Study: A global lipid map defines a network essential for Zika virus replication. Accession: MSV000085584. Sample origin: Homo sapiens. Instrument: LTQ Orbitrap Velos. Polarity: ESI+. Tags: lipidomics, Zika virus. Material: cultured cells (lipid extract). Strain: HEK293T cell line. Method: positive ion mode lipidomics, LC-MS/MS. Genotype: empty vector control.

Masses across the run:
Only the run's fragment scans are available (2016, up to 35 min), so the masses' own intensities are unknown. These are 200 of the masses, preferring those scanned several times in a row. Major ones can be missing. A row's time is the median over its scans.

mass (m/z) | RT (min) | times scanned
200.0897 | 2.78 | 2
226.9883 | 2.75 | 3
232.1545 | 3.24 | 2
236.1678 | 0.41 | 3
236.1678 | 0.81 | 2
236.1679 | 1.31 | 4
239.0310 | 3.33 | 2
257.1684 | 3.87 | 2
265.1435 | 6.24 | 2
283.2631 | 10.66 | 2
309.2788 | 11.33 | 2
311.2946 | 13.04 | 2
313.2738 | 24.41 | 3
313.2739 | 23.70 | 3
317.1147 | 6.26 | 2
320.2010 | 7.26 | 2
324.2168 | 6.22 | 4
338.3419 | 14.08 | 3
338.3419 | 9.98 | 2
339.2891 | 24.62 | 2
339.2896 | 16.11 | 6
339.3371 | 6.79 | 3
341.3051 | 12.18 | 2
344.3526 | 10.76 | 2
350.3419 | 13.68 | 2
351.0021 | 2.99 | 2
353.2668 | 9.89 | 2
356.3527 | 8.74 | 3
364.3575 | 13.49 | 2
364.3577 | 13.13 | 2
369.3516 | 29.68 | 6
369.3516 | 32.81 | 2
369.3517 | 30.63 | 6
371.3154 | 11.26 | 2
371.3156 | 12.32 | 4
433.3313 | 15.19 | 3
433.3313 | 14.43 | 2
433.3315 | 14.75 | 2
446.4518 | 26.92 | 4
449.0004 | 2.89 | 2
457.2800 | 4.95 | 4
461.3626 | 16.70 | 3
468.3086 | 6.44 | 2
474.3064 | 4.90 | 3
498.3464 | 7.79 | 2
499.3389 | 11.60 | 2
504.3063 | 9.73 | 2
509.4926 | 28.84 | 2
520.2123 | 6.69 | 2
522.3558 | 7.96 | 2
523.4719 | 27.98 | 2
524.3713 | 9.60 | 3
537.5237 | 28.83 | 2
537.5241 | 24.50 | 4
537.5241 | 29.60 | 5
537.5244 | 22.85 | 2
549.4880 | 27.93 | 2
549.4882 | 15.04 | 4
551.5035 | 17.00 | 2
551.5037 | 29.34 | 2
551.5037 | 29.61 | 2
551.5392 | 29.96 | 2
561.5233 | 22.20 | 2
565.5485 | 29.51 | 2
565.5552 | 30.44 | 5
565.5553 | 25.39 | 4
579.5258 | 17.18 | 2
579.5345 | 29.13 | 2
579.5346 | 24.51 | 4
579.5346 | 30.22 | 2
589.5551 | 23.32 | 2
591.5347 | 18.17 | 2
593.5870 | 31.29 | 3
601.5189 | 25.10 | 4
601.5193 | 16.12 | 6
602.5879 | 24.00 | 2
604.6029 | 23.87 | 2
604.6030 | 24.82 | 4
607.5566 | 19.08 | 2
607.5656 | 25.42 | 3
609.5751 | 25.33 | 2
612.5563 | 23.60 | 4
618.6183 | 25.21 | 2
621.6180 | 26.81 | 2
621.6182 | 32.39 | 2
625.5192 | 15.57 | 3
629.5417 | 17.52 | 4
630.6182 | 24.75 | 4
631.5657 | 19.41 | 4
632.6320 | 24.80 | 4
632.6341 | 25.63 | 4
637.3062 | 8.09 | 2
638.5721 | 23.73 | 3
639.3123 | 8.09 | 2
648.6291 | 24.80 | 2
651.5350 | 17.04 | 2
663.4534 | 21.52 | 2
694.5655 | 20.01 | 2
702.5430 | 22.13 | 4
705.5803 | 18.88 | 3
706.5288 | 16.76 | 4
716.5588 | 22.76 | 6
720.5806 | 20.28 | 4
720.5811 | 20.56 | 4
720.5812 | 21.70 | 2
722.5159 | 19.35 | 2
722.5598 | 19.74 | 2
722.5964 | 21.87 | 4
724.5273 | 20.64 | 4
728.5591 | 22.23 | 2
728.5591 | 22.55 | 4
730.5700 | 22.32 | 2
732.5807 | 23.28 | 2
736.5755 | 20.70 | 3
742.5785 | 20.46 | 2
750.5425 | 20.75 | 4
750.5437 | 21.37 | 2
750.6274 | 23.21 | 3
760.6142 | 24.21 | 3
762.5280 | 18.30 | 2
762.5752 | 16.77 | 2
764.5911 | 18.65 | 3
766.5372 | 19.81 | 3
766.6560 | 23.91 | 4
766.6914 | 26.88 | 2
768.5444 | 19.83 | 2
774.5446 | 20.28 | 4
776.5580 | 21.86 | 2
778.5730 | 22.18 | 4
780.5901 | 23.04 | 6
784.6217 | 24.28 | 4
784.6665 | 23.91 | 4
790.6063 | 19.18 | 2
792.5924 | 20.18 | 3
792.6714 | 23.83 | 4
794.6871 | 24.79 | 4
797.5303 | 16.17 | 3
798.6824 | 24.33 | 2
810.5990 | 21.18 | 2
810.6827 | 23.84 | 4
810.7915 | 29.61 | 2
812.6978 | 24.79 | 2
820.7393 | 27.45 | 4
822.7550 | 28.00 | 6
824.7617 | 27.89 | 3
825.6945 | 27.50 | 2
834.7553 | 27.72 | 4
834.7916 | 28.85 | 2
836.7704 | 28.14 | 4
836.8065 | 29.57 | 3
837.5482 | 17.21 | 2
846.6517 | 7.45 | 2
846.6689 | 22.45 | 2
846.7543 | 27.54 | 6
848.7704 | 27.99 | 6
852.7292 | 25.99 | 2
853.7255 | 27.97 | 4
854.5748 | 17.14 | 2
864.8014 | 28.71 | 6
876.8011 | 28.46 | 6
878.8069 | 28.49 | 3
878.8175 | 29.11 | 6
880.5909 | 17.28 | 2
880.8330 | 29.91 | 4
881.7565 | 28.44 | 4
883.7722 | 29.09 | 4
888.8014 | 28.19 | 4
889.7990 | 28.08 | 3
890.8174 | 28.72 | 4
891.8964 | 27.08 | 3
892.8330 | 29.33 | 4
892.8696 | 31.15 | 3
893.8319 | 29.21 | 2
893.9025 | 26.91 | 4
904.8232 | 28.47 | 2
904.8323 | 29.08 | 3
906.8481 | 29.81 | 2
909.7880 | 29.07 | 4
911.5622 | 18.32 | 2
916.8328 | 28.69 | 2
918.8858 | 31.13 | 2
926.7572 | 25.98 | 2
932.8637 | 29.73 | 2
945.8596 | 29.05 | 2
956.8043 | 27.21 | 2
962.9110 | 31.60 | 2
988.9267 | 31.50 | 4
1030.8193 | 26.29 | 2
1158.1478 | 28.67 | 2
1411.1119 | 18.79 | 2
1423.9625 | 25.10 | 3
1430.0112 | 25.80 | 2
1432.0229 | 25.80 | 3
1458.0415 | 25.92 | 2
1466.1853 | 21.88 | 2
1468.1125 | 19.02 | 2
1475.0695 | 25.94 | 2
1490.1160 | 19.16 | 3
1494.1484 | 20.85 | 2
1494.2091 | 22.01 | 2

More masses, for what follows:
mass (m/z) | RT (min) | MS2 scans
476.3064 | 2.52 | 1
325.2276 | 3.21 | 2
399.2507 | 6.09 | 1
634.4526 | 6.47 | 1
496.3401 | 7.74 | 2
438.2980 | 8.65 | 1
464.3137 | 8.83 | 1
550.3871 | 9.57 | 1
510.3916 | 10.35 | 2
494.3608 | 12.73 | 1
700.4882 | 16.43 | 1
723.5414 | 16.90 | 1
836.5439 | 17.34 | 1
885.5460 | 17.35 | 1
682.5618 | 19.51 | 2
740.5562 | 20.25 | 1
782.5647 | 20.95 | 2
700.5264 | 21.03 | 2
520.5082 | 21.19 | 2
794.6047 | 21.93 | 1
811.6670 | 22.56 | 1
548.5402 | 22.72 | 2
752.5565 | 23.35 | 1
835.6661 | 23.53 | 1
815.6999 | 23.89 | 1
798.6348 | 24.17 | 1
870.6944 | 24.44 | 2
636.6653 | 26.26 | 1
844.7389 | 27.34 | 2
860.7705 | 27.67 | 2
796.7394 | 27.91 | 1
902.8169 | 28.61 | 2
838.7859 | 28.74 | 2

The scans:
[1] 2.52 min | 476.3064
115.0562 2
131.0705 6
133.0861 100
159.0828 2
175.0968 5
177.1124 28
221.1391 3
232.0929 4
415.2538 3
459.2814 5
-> [M+NH4]+ of C20H42O11, probably decaethylene glycol, OCCOCCOCCOCCOCCOCCOCCOCCOCCOCCO.
Peak formulas, by exact mass: m/z 459.2814 C20H43O11+ (NH3 lost) | m/z 177.1124 C8H17O4+ (*CCOCCOCCOCCO) | m/z 175.0968 C8H15O4+ | m/z 133.0861 C6H13O3+ (*CCOCCOCCO) | m/z 131.0705 C6H11O3+
Ranked candidates for C20H42O11 [M+NH4]+: decaethylene glycol, OCCOCCOCCOCCOCCOCCOCCOCCOCCOCCO (0.90) | other (0.10)

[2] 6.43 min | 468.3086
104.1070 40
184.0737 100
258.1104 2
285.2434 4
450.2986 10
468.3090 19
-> Fragments are those of a lysophosphatidylcholine. Mass fits LPC 14:0, C22H46NO7P, as [M+H]+.
Peak formulas, by exact mass: m/z 468.3090 precursor | m/z 450.2986 C22H45NO6P+ (H2O lost) | m/z 184.0737 C5H15NO4P+ | m/z 104.1070 C5H14NO+

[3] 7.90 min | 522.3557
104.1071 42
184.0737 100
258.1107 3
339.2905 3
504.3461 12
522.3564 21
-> Level 3: LPC 18:1 | C26H52NO7P | [M+H]+.
Peak formulas, by exact mass: m/z 522.3564 precursor | m/z 504.3461 C26H51NO6P+ (H2O lost) | m/z 184.0737 C5H15NO4P+ | m/z 104.1071 C5H14NO+

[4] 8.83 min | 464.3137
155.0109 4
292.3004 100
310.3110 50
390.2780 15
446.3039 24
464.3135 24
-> Lipid LPE O-18:2 (C23H46NO6P, [M+H]+); chains and positions are not fixed.
Peak formulas, by exact mass: m/z 464.3135 precursor | m/z 446.3039 C23H45NO5P+ (H2O lost) | m/z 390.2780 C20H41NO4P+ (C3H6O2 lost) | m/z 310.3110 C20H40NO+ | m/z 292.3004 C20H38N+

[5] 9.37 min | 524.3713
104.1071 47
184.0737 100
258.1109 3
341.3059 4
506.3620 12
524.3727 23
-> Level 3: LPC 18:0 | C26H54NO7P | [M+H]+.
Peak formulas, by exact mass: m/z 524.3727 precursor | m/z 506.3620 C26H53NO6P+ (H2O lost) | m/z 184.0737 C5H15NO4P+ | m/z 104.1071 C5H14NO+

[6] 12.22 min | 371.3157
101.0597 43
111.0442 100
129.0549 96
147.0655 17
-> [M+H]+ of C22H42O4, probably Di(2-ethylhexyl) adipate, CCCCC(CC)COC(=O)CCCCC(=O)OCC(CC)CCCC.
Peak formulas, by exact mass: m/z 147.0655 C6H11O4+ | m/z 129.0549 C6H9O3+ | m/z 111.0442 C6H7O2+ | m/z 101.0597 C5H9O2+
Ranked candidates for C22H42O4 [M+H]+: Di(2-ethylhexyl) adipate, CCCCC(CC)COC(=O)CCCCC(=O)OCC(CC)CCCC (0.76) | Dioctyl adipate, CCCCCCCCOC(=O)CCCCC(=O)OCCCCCCCC (0.07) | other (0.17)

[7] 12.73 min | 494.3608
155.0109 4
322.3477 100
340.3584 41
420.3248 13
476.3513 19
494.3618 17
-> Lipid LPE O-20:1 (C25H52NO6P, [M+H]+); chains and positions are not fixed.
Peak formulas, by exact mass: m/z 494.3618 precursor | m/z 476.3513 C25H51NO5P+ (H2O lost) | m/z 420.3248 C22H47NO4P+ (C3H6O2 lost) | m/z 340.3584 C22H46NO+ | m/z 322.3477 C22H44N+

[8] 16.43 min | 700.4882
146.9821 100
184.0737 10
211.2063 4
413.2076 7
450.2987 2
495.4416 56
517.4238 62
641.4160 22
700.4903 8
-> C36H72NO8P, [M+Na]+: PC 28:0 or an isomer (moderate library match). Sum composition; the individual chains are not resolved.
Peak formulas, by exact mass: m/z 700.4903 precursor | m/z 517.4238 C31H58NaO4+ | m/z 495.4416 C31H59O4+ | m/z 450.2987 C22H45NO6P+ | m/z 413.2076 C19H35NaO6P+ | m/z 211.2063 C14H27O+ | m/z 146.9821 C2H5NaO4P+

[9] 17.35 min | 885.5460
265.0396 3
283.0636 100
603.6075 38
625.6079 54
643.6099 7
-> A weak lead: PI 36:2, C45H83O13P, [M+Na]+. Another ion of the same compound would help confirm this.
Peak formulas, by exact mass: m/z 283.0636 C7H16NaO10+

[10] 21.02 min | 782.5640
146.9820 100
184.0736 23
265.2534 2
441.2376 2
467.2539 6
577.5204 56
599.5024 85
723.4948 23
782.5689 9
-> Lipid PC 34:1 (C42H82NO8P, [M+Na]+); chains and positions are not fixed.
Peak formulas, by exact mass: m/z 782.5689 precursor | m/z 723.4948 C39H73NaO8P+ (C3H9N lost) | m/z 577.5204 C37H69O4+ | m/z 467.2539 C23H41NaO6P+ | m/z 146.9820 C2H5NaO4P+

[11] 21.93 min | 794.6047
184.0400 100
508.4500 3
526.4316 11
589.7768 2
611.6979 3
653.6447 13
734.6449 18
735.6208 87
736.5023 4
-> A weak lead: PC O-38:5, C46H84NO7P, [M+H]+.

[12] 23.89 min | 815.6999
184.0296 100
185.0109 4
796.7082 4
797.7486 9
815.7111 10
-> A weak lead: SM 42:1;O2, C47H95N2O6P, [M+H]+.
Peak formulas, by exact mass: m/z 815.7111 precursor | m/z 185.0109 C6H6N2O3P+ | m/z 184.0296 C8H9O3P+•

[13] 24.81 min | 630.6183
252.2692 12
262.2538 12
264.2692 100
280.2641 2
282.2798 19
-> The fragments point to ceramide: Cer 18:1;O2/24:1, C42H81NO3, [M+H-H2O]+.
Peak formulas, by exact mass: m/z 282.2798 C18H36NO+ | m/z 264.2692 C18H34N+ | m/z 262.2538 C18H32N+ | m/z 252.2692 C17H34N+

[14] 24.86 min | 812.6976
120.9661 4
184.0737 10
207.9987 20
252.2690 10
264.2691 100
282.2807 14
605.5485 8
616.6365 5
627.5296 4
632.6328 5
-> [M+H]+ of HexCer 18:1;O2/24:0, C48H93NO8 (rule-based lipid annotation).
Peak formulas, by exact mass: m/z 632.6328 C42H82NO2+ | m/z 264.2691 C18H34N+ | m/z 252.2690 C17H34N+

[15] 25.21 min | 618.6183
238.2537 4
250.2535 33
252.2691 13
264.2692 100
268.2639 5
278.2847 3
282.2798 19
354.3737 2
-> Cer 41:1;O2, C41H81NO3, [M+H-H2O]+; ceramide by its class-specific fragments.
Peak formulas, by exact mass: m/z 282.2798 C18H36NO+ | m/z 268.2639 C17H34NO+ | m/z 264.2692 C18H34N+ | m/z 252.2691 C17H34N+ | m/z 250.2535 C17H32N+ | m/z 238.2537 C16H32N+

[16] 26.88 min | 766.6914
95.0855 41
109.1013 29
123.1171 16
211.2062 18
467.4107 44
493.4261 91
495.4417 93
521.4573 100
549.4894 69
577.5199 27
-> Level 3: TG 44:1 | C47H88O6 | [M+NH4]+. Sum composition; the individual chains are not resolved.
Peak formulas, by exact mass: m/z 577.5199 C37H69O4+ | m/z 549.4894 C35H65O4+ | m/z 521.4573 C33H61O4+ | m/z 495.4417 C31H59O4+ | m/z 493.4261 C31H57O4+ | m/z 467.4107 C29H55O4+ | m/z 211.2062 C14H27O+ | m/z 123.1171 C9H15+ | m/z 109.1013 C8H13+ | m/z 95.0855 C7H11+

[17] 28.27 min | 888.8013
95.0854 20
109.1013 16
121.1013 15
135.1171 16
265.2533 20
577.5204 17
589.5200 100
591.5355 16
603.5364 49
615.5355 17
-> Lipid: TG 53:3 (C56H102O6, [M+NH4]+).
Peak formulas, by exact mass: m/z 615.5355 C40H71O4+ | m/z 603.5364 C39H71O4+ | m/z 591.5355 C38H71O4+ | m/z 589.5200 C38H69O4+ | m/z 577.5204 C37H69O4+ | m/z 265.2533 C18H33O+ | m/z 135.1171 C10H15+ | m/z 121.1013 C9H13+ | m/z 109.1013 C8H13+ | m/z 95.0854 C7H11+

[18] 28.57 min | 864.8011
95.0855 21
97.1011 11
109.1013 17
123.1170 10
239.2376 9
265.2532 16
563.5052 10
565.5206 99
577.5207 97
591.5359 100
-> [M+NH4]+ of TG 51:1, C54H102O6 (rule-based lipid annotation).
Peak formulas, by exact mass: m/z 591.5359 C38H71O4+ | m/z 577.5207 C37H69O4+ | m/z 565.5206 C36H69O4+ | m/z 563.5052 C36H67O4+ | m/z 265.2532 C18H33O+ | m/z 239.2376 C16H31O+ | m/z 123.1170 C9H15+ | m/z 109.1013 C8H13+ | m/z 97.1011 C7H13+ | m/z 95.0855 C7H11+

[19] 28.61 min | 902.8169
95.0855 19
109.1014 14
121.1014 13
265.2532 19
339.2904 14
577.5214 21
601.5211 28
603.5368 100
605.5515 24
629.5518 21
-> Lipid: TG 54:3 (C57H104O6, [M+NH4]+).
Peak formulas, by exact mass: m/z 629.5518 C41H73O4+ | m/z 605.5515 C39H73O4+ | m/z 603.5368 C39H71O4+ | m/z 601.5211 C39H69O4+ | m/z 577.5214 C37H69O4+ | m/z 339.2904 C21H39O3+ | m/z 265.2532 C18H33O+ | m/z 121.1014 C9H13+ | m/z 109.1014 C8H13+ | m/z 95.0855 C7H11+

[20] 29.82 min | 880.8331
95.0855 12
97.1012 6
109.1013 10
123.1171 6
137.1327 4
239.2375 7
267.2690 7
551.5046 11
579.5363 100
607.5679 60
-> Lipid: TG 52:0 (C55H106O6, [M+NH4]+).
Peak formulas, by exact mass: m/z 607.5679 C39H75O4+ | m/z 579.5363 C37H71O4+ | m/z 551.5046 C35H67O4+ | m/z 267.2690 C18H35O+ | m/z 239.2375 C16H31O+ | m/z 123.1171 C9H15+ | m/z 109.1013 C8H13+ | m/z 97.1012 C7H13+ | m/z 95.0855 C7H11+

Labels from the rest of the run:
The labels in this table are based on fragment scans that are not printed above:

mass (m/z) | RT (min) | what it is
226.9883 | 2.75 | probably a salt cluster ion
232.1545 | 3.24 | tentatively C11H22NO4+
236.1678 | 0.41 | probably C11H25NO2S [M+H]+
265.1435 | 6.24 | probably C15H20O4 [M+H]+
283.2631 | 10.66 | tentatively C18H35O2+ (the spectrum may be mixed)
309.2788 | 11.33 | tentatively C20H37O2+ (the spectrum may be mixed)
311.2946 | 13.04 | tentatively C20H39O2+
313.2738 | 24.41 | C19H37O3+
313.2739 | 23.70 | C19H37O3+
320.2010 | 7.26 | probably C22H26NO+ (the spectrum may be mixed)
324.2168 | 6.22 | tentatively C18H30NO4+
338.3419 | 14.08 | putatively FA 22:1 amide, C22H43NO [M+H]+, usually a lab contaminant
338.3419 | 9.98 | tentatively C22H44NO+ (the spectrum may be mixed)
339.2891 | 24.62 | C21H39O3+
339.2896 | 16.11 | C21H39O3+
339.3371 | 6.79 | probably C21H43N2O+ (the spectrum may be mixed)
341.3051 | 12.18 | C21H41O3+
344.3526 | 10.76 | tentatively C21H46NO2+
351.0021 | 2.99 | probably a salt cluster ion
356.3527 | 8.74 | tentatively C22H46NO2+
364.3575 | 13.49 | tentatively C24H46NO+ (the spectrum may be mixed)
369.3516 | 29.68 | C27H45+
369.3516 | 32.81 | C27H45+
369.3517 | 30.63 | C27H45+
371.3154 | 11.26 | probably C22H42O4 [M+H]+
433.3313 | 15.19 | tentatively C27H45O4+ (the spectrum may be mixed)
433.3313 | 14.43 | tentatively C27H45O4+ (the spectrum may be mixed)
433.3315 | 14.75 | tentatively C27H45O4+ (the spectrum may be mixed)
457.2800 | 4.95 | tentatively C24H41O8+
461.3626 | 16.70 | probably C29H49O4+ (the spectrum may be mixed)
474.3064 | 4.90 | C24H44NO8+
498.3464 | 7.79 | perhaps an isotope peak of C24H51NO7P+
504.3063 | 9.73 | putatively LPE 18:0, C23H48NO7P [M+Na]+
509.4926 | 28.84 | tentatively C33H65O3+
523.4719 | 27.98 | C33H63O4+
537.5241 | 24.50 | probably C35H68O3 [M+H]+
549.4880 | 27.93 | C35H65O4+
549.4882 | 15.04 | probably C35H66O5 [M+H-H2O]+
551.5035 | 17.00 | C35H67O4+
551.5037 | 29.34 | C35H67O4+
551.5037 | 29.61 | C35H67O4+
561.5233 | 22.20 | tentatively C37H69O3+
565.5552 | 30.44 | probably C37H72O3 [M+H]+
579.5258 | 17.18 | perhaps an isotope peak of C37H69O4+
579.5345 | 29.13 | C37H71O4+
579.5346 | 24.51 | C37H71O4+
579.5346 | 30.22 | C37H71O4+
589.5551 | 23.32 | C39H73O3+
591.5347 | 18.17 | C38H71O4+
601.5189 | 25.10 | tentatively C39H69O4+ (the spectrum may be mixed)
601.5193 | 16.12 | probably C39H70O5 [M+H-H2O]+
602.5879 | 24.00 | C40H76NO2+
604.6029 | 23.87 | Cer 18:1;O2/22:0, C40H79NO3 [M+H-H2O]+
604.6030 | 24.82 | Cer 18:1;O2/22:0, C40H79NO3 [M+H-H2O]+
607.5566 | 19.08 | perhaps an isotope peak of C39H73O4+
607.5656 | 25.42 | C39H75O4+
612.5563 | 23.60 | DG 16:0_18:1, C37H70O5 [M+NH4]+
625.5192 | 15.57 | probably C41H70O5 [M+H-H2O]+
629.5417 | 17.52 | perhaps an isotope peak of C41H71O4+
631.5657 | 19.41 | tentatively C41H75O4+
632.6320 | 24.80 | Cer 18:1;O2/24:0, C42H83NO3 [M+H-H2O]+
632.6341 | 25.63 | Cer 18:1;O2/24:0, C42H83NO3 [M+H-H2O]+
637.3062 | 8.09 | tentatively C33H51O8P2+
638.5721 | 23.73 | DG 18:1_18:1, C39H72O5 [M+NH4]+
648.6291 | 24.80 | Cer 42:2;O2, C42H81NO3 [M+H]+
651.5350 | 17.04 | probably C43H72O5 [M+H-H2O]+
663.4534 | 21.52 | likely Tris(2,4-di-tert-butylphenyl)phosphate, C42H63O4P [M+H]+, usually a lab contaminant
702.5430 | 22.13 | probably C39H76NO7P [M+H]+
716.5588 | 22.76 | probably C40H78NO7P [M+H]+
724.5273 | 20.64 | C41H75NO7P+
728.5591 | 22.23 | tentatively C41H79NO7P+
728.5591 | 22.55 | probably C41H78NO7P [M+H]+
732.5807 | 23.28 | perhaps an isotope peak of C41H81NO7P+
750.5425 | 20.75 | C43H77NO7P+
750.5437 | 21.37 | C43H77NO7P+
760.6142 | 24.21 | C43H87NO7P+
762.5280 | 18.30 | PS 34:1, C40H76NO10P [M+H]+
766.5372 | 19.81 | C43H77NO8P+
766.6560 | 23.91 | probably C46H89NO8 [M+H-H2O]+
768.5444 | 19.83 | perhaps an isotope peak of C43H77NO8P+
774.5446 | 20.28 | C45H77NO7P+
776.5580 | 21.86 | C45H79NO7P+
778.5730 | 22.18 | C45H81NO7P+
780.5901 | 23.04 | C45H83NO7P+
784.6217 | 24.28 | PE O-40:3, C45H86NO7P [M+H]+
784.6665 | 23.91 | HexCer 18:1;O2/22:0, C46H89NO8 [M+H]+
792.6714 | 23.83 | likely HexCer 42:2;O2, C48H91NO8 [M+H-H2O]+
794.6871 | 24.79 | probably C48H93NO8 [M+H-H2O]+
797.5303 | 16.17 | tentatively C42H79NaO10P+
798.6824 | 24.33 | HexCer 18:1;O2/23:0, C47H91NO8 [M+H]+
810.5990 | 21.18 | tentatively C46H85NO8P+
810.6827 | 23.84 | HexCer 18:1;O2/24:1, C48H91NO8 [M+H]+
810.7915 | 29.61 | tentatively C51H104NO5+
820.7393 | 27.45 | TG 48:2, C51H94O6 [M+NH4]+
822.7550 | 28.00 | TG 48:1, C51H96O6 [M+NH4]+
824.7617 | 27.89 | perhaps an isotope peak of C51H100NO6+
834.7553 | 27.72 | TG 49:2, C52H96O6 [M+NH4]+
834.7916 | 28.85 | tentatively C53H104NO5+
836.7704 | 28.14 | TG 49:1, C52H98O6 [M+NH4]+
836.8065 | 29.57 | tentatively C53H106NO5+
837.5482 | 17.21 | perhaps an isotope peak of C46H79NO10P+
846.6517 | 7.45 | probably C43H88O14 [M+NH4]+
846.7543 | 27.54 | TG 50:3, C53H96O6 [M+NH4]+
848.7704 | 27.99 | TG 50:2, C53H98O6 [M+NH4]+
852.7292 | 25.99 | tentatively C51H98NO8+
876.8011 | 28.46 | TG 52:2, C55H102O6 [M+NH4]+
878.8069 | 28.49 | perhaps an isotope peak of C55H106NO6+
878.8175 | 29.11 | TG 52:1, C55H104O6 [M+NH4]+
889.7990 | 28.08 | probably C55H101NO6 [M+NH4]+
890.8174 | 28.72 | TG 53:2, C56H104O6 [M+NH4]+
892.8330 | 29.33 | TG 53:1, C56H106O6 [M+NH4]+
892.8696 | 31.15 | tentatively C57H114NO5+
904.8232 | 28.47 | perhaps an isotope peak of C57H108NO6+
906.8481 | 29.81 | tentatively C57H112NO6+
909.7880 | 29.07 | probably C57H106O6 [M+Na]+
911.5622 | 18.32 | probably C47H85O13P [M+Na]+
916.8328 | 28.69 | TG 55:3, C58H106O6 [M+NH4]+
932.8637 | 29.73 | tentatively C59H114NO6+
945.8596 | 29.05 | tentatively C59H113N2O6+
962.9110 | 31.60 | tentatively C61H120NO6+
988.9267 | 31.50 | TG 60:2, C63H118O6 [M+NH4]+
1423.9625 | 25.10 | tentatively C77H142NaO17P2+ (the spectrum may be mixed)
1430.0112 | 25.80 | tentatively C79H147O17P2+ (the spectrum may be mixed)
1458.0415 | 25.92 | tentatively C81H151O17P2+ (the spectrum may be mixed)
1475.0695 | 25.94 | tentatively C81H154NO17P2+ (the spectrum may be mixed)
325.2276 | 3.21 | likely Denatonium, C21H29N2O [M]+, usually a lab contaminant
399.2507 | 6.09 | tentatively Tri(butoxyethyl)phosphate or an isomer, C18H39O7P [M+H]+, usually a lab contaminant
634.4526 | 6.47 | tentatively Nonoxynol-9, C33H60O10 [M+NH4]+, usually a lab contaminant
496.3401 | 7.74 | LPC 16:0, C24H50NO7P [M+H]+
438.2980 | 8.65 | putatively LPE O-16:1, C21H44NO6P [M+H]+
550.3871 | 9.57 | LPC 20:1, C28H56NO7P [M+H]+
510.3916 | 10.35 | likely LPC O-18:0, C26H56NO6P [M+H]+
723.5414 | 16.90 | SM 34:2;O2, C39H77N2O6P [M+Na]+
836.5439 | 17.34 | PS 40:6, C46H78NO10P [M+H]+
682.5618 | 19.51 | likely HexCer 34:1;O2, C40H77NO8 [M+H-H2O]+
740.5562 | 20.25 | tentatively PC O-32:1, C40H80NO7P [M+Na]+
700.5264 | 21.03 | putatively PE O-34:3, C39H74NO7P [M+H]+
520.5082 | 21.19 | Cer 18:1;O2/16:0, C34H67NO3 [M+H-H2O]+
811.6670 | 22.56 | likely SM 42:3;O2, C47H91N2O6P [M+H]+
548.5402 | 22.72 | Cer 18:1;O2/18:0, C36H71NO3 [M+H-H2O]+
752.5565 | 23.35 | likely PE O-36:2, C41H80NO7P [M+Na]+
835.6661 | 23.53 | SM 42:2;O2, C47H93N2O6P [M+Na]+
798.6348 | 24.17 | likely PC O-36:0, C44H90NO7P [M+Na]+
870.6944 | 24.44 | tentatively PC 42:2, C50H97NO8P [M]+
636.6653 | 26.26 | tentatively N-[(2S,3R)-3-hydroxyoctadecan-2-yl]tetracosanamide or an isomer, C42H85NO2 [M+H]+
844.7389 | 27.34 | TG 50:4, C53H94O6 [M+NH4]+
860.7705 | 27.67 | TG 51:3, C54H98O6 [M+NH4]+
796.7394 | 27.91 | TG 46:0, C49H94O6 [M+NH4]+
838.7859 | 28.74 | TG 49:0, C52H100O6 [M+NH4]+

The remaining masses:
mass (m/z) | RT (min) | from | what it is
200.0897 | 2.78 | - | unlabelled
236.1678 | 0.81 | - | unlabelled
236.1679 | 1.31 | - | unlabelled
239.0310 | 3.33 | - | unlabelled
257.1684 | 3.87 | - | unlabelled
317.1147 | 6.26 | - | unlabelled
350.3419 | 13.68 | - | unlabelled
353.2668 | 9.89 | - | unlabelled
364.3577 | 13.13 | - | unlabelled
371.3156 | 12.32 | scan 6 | likely Di(2-ethylhexyl) adipate, C22H42O4 [M+H]+, usually a lab contaminant
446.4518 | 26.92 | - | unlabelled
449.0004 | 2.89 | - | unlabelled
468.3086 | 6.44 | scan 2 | LPC 14:0, C22H46NO7P [M+H]+
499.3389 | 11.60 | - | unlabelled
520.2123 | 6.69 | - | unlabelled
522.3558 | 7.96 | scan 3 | LPC 18:1, C26H52NO7P [M+H]+
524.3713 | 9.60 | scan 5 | LPC 18:0, C26H54NO7P [M+H]+
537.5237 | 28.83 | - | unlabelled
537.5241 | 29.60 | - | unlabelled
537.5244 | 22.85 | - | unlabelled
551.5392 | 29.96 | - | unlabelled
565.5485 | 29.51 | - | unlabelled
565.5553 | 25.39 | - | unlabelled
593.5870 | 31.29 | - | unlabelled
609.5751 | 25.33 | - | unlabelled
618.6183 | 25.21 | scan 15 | Cer 41:1;O2, C41H81NO3 [M+H-H2O]+
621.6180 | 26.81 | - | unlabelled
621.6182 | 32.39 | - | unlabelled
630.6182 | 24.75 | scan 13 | Cer 18:1;O2/24:1, C42H81NO3 [M+H-H2O]+
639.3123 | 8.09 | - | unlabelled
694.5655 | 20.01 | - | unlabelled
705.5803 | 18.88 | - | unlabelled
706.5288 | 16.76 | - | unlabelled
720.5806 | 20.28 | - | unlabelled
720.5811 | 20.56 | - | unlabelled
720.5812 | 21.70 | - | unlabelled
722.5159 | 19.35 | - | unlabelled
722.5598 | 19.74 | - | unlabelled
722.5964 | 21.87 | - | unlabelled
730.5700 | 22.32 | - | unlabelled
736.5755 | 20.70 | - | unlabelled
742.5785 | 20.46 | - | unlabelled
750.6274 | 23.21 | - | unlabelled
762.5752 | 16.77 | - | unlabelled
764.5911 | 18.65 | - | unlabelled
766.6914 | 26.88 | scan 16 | TG 44:1, C47H88O6 [M+NH4]+
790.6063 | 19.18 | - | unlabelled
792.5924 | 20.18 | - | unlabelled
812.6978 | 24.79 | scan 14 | HexCer 18:1;O2/24:0, C48H93NO8 [M+H]+
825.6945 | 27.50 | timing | probably [M+Na]+ of the molecule that gives 820.7393 (TG 48:2)
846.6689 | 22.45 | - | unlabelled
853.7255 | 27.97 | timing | probably [M+Na]+ of the molecule that gives 848.7704 (TG 50:2)
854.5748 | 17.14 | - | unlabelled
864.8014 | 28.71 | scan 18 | TG 51:1, C54H102O6 [M+NH4]+
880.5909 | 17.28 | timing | probably [M+NH4]+ of the molecule that gives 885.5460 (tentatively PI 36:2)
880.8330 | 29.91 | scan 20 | TG 52:0, C55H106O6 [M+NH4]+
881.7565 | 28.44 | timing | probably [M+Na]+ of the molecule that gives 876.8011 (TG 52:2)
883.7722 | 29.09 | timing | probably [M+Na]+ of the molecule that gives 878.8175 (TG 52:1)
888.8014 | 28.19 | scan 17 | TG 53:3, C56H102O6 [M+NH4]+
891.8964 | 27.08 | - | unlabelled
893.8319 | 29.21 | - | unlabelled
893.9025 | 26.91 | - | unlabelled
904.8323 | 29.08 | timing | probably [M+NH4]+ of the molecule that gives 909.7880 (C57H106O6)
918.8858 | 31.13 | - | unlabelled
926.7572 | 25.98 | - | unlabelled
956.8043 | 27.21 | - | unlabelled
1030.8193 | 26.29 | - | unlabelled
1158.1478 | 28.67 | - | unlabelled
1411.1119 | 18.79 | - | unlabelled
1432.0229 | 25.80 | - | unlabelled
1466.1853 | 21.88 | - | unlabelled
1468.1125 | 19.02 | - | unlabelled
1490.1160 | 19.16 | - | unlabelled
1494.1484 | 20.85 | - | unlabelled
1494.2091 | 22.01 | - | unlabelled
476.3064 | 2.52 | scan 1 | likely decaethylene glycol, C20H42O11 [M+NH4]+, usually a lab contaminant
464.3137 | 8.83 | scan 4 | LPE O-18:2, C23H46NO6P [M+H]+
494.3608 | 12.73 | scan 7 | LPE O-20:1, C25H52NO6P [M+H]+
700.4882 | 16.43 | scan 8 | tentatively PC 28:0 or an isomer, C36H72NO8P [M+Na]+
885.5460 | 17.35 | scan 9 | tentatively PI 36:2, C45H83O13P [M+Na]+
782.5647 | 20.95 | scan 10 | PC 34:1, C42H82NO8P [M+Na]+
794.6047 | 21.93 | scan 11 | tentatively PC O-38:5, C46H84NO7P [M+H]+
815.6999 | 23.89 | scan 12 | tentatively SM 42:1;O2, C47H95N2O6P [M+H]+
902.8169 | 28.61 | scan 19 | TG 54:3, C57H104O6 [M+NH4]+

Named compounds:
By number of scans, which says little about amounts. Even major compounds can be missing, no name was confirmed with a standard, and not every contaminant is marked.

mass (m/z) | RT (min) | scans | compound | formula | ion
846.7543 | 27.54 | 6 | TG 50:3 | C53H96O6 | [M+NH4]+
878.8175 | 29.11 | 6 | TG 52:1 | C55H104O6 | [M+NH4]+
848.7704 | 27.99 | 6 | TG 50:2 | C53H98O6 | [M+NH4]+
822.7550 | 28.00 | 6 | TG 48:1 | C51H96O6 | [M+NH4]+
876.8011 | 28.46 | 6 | TG 52:2 | C55H102O6 | [M+NH4]+
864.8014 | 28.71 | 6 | TG 51:1 | C54H102O6 | [M+NH4]+
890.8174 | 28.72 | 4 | TG 53:2 | C56H104O6 | [M+NH4]+
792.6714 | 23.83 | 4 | likely HexCer 42:2;O2 | C48H91NO8 | [M+H-H2O]+
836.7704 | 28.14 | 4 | TG 49:1 | C52H98O6 | [M+NH4]+
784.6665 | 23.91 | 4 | HexCer 18:1;O2/22:0 | C46H89NO8 | [M+H]+
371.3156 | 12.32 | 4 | likely Di(2-ethylhexyl) adipate, usually a lab contaminant | C22H42O4 | [M+H]+
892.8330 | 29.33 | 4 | TG 53:1 | C56H106O6 | [M+NH4]+
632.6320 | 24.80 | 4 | Cer 18:1;O2/24:0 | C42H83NO3 | [M+H-H2O]+
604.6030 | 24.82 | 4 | Cer 18:1;O2/22:0 | C40H79NO3 | [M+H-H2O]+
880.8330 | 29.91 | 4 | TG 52:0 | C55H106O6 | [M+NH4]+
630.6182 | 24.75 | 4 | Cer 18:1;O2/24:1 | C42H81NO3 | [M+H-H2O]+
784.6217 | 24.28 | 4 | PE O-40:3 | C45H86NO7P | [M+H]+
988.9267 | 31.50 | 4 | TG 60:2 | C63H118O6 | [M+NH4]+
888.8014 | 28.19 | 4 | TG 53:3 | C56H102O6 | [M+NH4]+
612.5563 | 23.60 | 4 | DG 16:0_18:1 | C37H70O5 | [M+NH4]+
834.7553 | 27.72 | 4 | TG 49:2 | C52H96O6 | [M+NH4]+
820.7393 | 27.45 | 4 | TG 48:2 | C51H94O6 | [M+NH4]+
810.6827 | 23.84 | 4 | HexCer 18:1;O2/24:1 | C48H91NO8 | [M+H]+
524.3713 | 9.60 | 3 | LPC 18:0 | C26H54NO7P | [M+H]+
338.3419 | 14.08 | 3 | putatively FA 22:1 amide, usually a lab contaminant | C22H43NO | [M+H]+
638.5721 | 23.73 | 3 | DG 18:1_18:1 | C39H72O5 | [M+NH4]+
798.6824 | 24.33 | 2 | HexCer 18:1;O2/23:0 | C47H91NO8 | [M+H]+
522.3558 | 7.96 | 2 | LPC 18:1 | C26H52NO7P | [M+H]+
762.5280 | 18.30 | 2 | PS 34:1 | C40H76NO10P | [M+H]+
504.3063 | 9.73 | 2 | putatively LPE 18:0 | C23H48NO7P | [M+Na]+
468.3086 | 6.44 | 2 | LPC 14:0 | C22H46NO7P | [M+H]+
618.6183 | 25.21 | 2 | Cer 41:1;O2 | C41H81NO3 | [M+H-H2O]+
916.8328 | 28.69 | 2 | TG 55:3 | C58H106O6 | [M+NH4]+
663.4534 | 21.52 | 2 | likely Tris(2,4-di-tert-butylphenyl)phosphate, usually a lab contaminant | C42H63O4P | [M+H]+
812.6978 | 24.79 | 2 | HexCer 18:1;O2/24:0 | C48H93NO8 | [M+H]+
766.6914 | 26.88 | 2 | TG 44:1 | C47H88O6 | [M+NH4]+
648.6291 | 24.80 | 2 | Cer 42:2;O2 | C42H81NO3 | [M+H]+
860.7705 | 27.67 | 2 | TG 51:3 | C54H98O6 | [M+NH4]+
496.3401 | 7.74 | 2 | LPC 16:0 | C24H50NO7P | [M+H]+
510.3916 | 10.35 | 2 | likely LPC O-18:0 | C26H56NO6P | [M+H]+
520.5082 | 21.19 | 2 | Cer 18:1;O2/16:0 | C34H67NO3 | [M+H-H2O]+
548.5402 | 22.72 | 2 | Cer 18:1;O2/18:0 | C36H71NO3 | [M+H-H2O]+
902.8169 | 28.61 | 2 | TG 54:3 | C57H104O6 | [M+NH4]+
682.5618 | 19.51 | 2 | likely HexCer 34:1;O2 | C40H77NO8 | [M+H-H2O]+
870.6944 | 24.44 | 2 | tentatively PC 42:2 | C50H97NO8P | [M]+
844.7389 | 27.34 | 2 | TG 50:4 | C53H94O6 | [M+NH4]+
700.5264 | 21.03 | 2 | putatively PE O-34:3 | C39H74NO7P | [M+H]+
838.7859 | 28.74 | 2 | TG 49:0 | C52H100O6 | [M+NH4]+
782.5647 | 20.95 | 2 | PC 34:1 | C42H82NO8P | [M+Na]+
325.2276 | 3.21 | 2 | likely Denatonium, usually a lab contaminant | C21H29N2O | [M]+
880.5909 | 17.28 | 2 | tentatively PI 36:2 | C45H83O13P | probably [M+NH4]+
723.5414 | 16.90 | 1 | SM 34:2;O2 | C39H77N2O6P | [M+Na]+
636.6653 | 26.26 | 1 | tentatively N-[(2S,3R)-3-hydroxyoctadecan-2-yl]tetracosanamide or an isomer | C42H85NO2 | [M+H]+
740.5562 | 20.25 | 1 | tentatively PC O-32:1 | C40H80NO7P | [M+Na]+
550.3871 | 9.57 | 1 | LPC 20:1 | C28H56NO7P | [M+H]+
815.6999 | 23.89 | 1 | tentatively SM 42:1;O2 | C47H95N2O6P | [M+H]+
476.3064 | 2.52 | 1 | likely decaethylene glycol, usually a lab contaminant | C20H42O11 | [M+NH4]+
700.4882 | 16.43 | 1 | tentatively PC 28:0 or an isomer | C36H72NO8P | [M+Na]+
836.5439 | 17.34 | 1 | PS 40:6 | C46H78NO10P | [M+H]+
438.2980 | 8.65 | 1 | putatively LPE O-16:1 | C21H44NO6P | [M+H]+
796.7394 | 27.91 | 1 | TG 46:0 | C49H94O6 | [M+NH4]+
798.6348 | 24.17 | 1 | likely PC O-36:0 | C44H90NO7P | [M+Na]+
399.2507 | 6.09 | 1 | tentatively Tri(butoxyethyl)phosphate or an isomer, usually a lab contaminant | C18H39O7P | [M+H]+
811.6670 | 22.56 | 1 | likely SM 42:3;O2 | C47H91N2O6P | [M+H]+
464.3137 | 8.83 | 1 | LPE O-18:2 | C23H46NO6P | [M+H]+
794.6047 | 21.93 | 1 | tentatively PC O-38:5 | C46H84NO7P | [M+H]+
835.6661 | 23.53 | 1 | SM 42:2;O2 | C47H93N2O6P | [M+Na]+
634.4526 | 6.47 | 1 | tentatively Nonoxynol-9, usually a lab contaminant | C33H60O10 | [M+NH4]+
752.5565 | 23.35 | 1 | likely PE O-36:2 | C41H80NO7P | [M+Na]+
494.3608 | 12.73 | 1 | LPE O-20:1 | C25H52NO6P | [M+H]+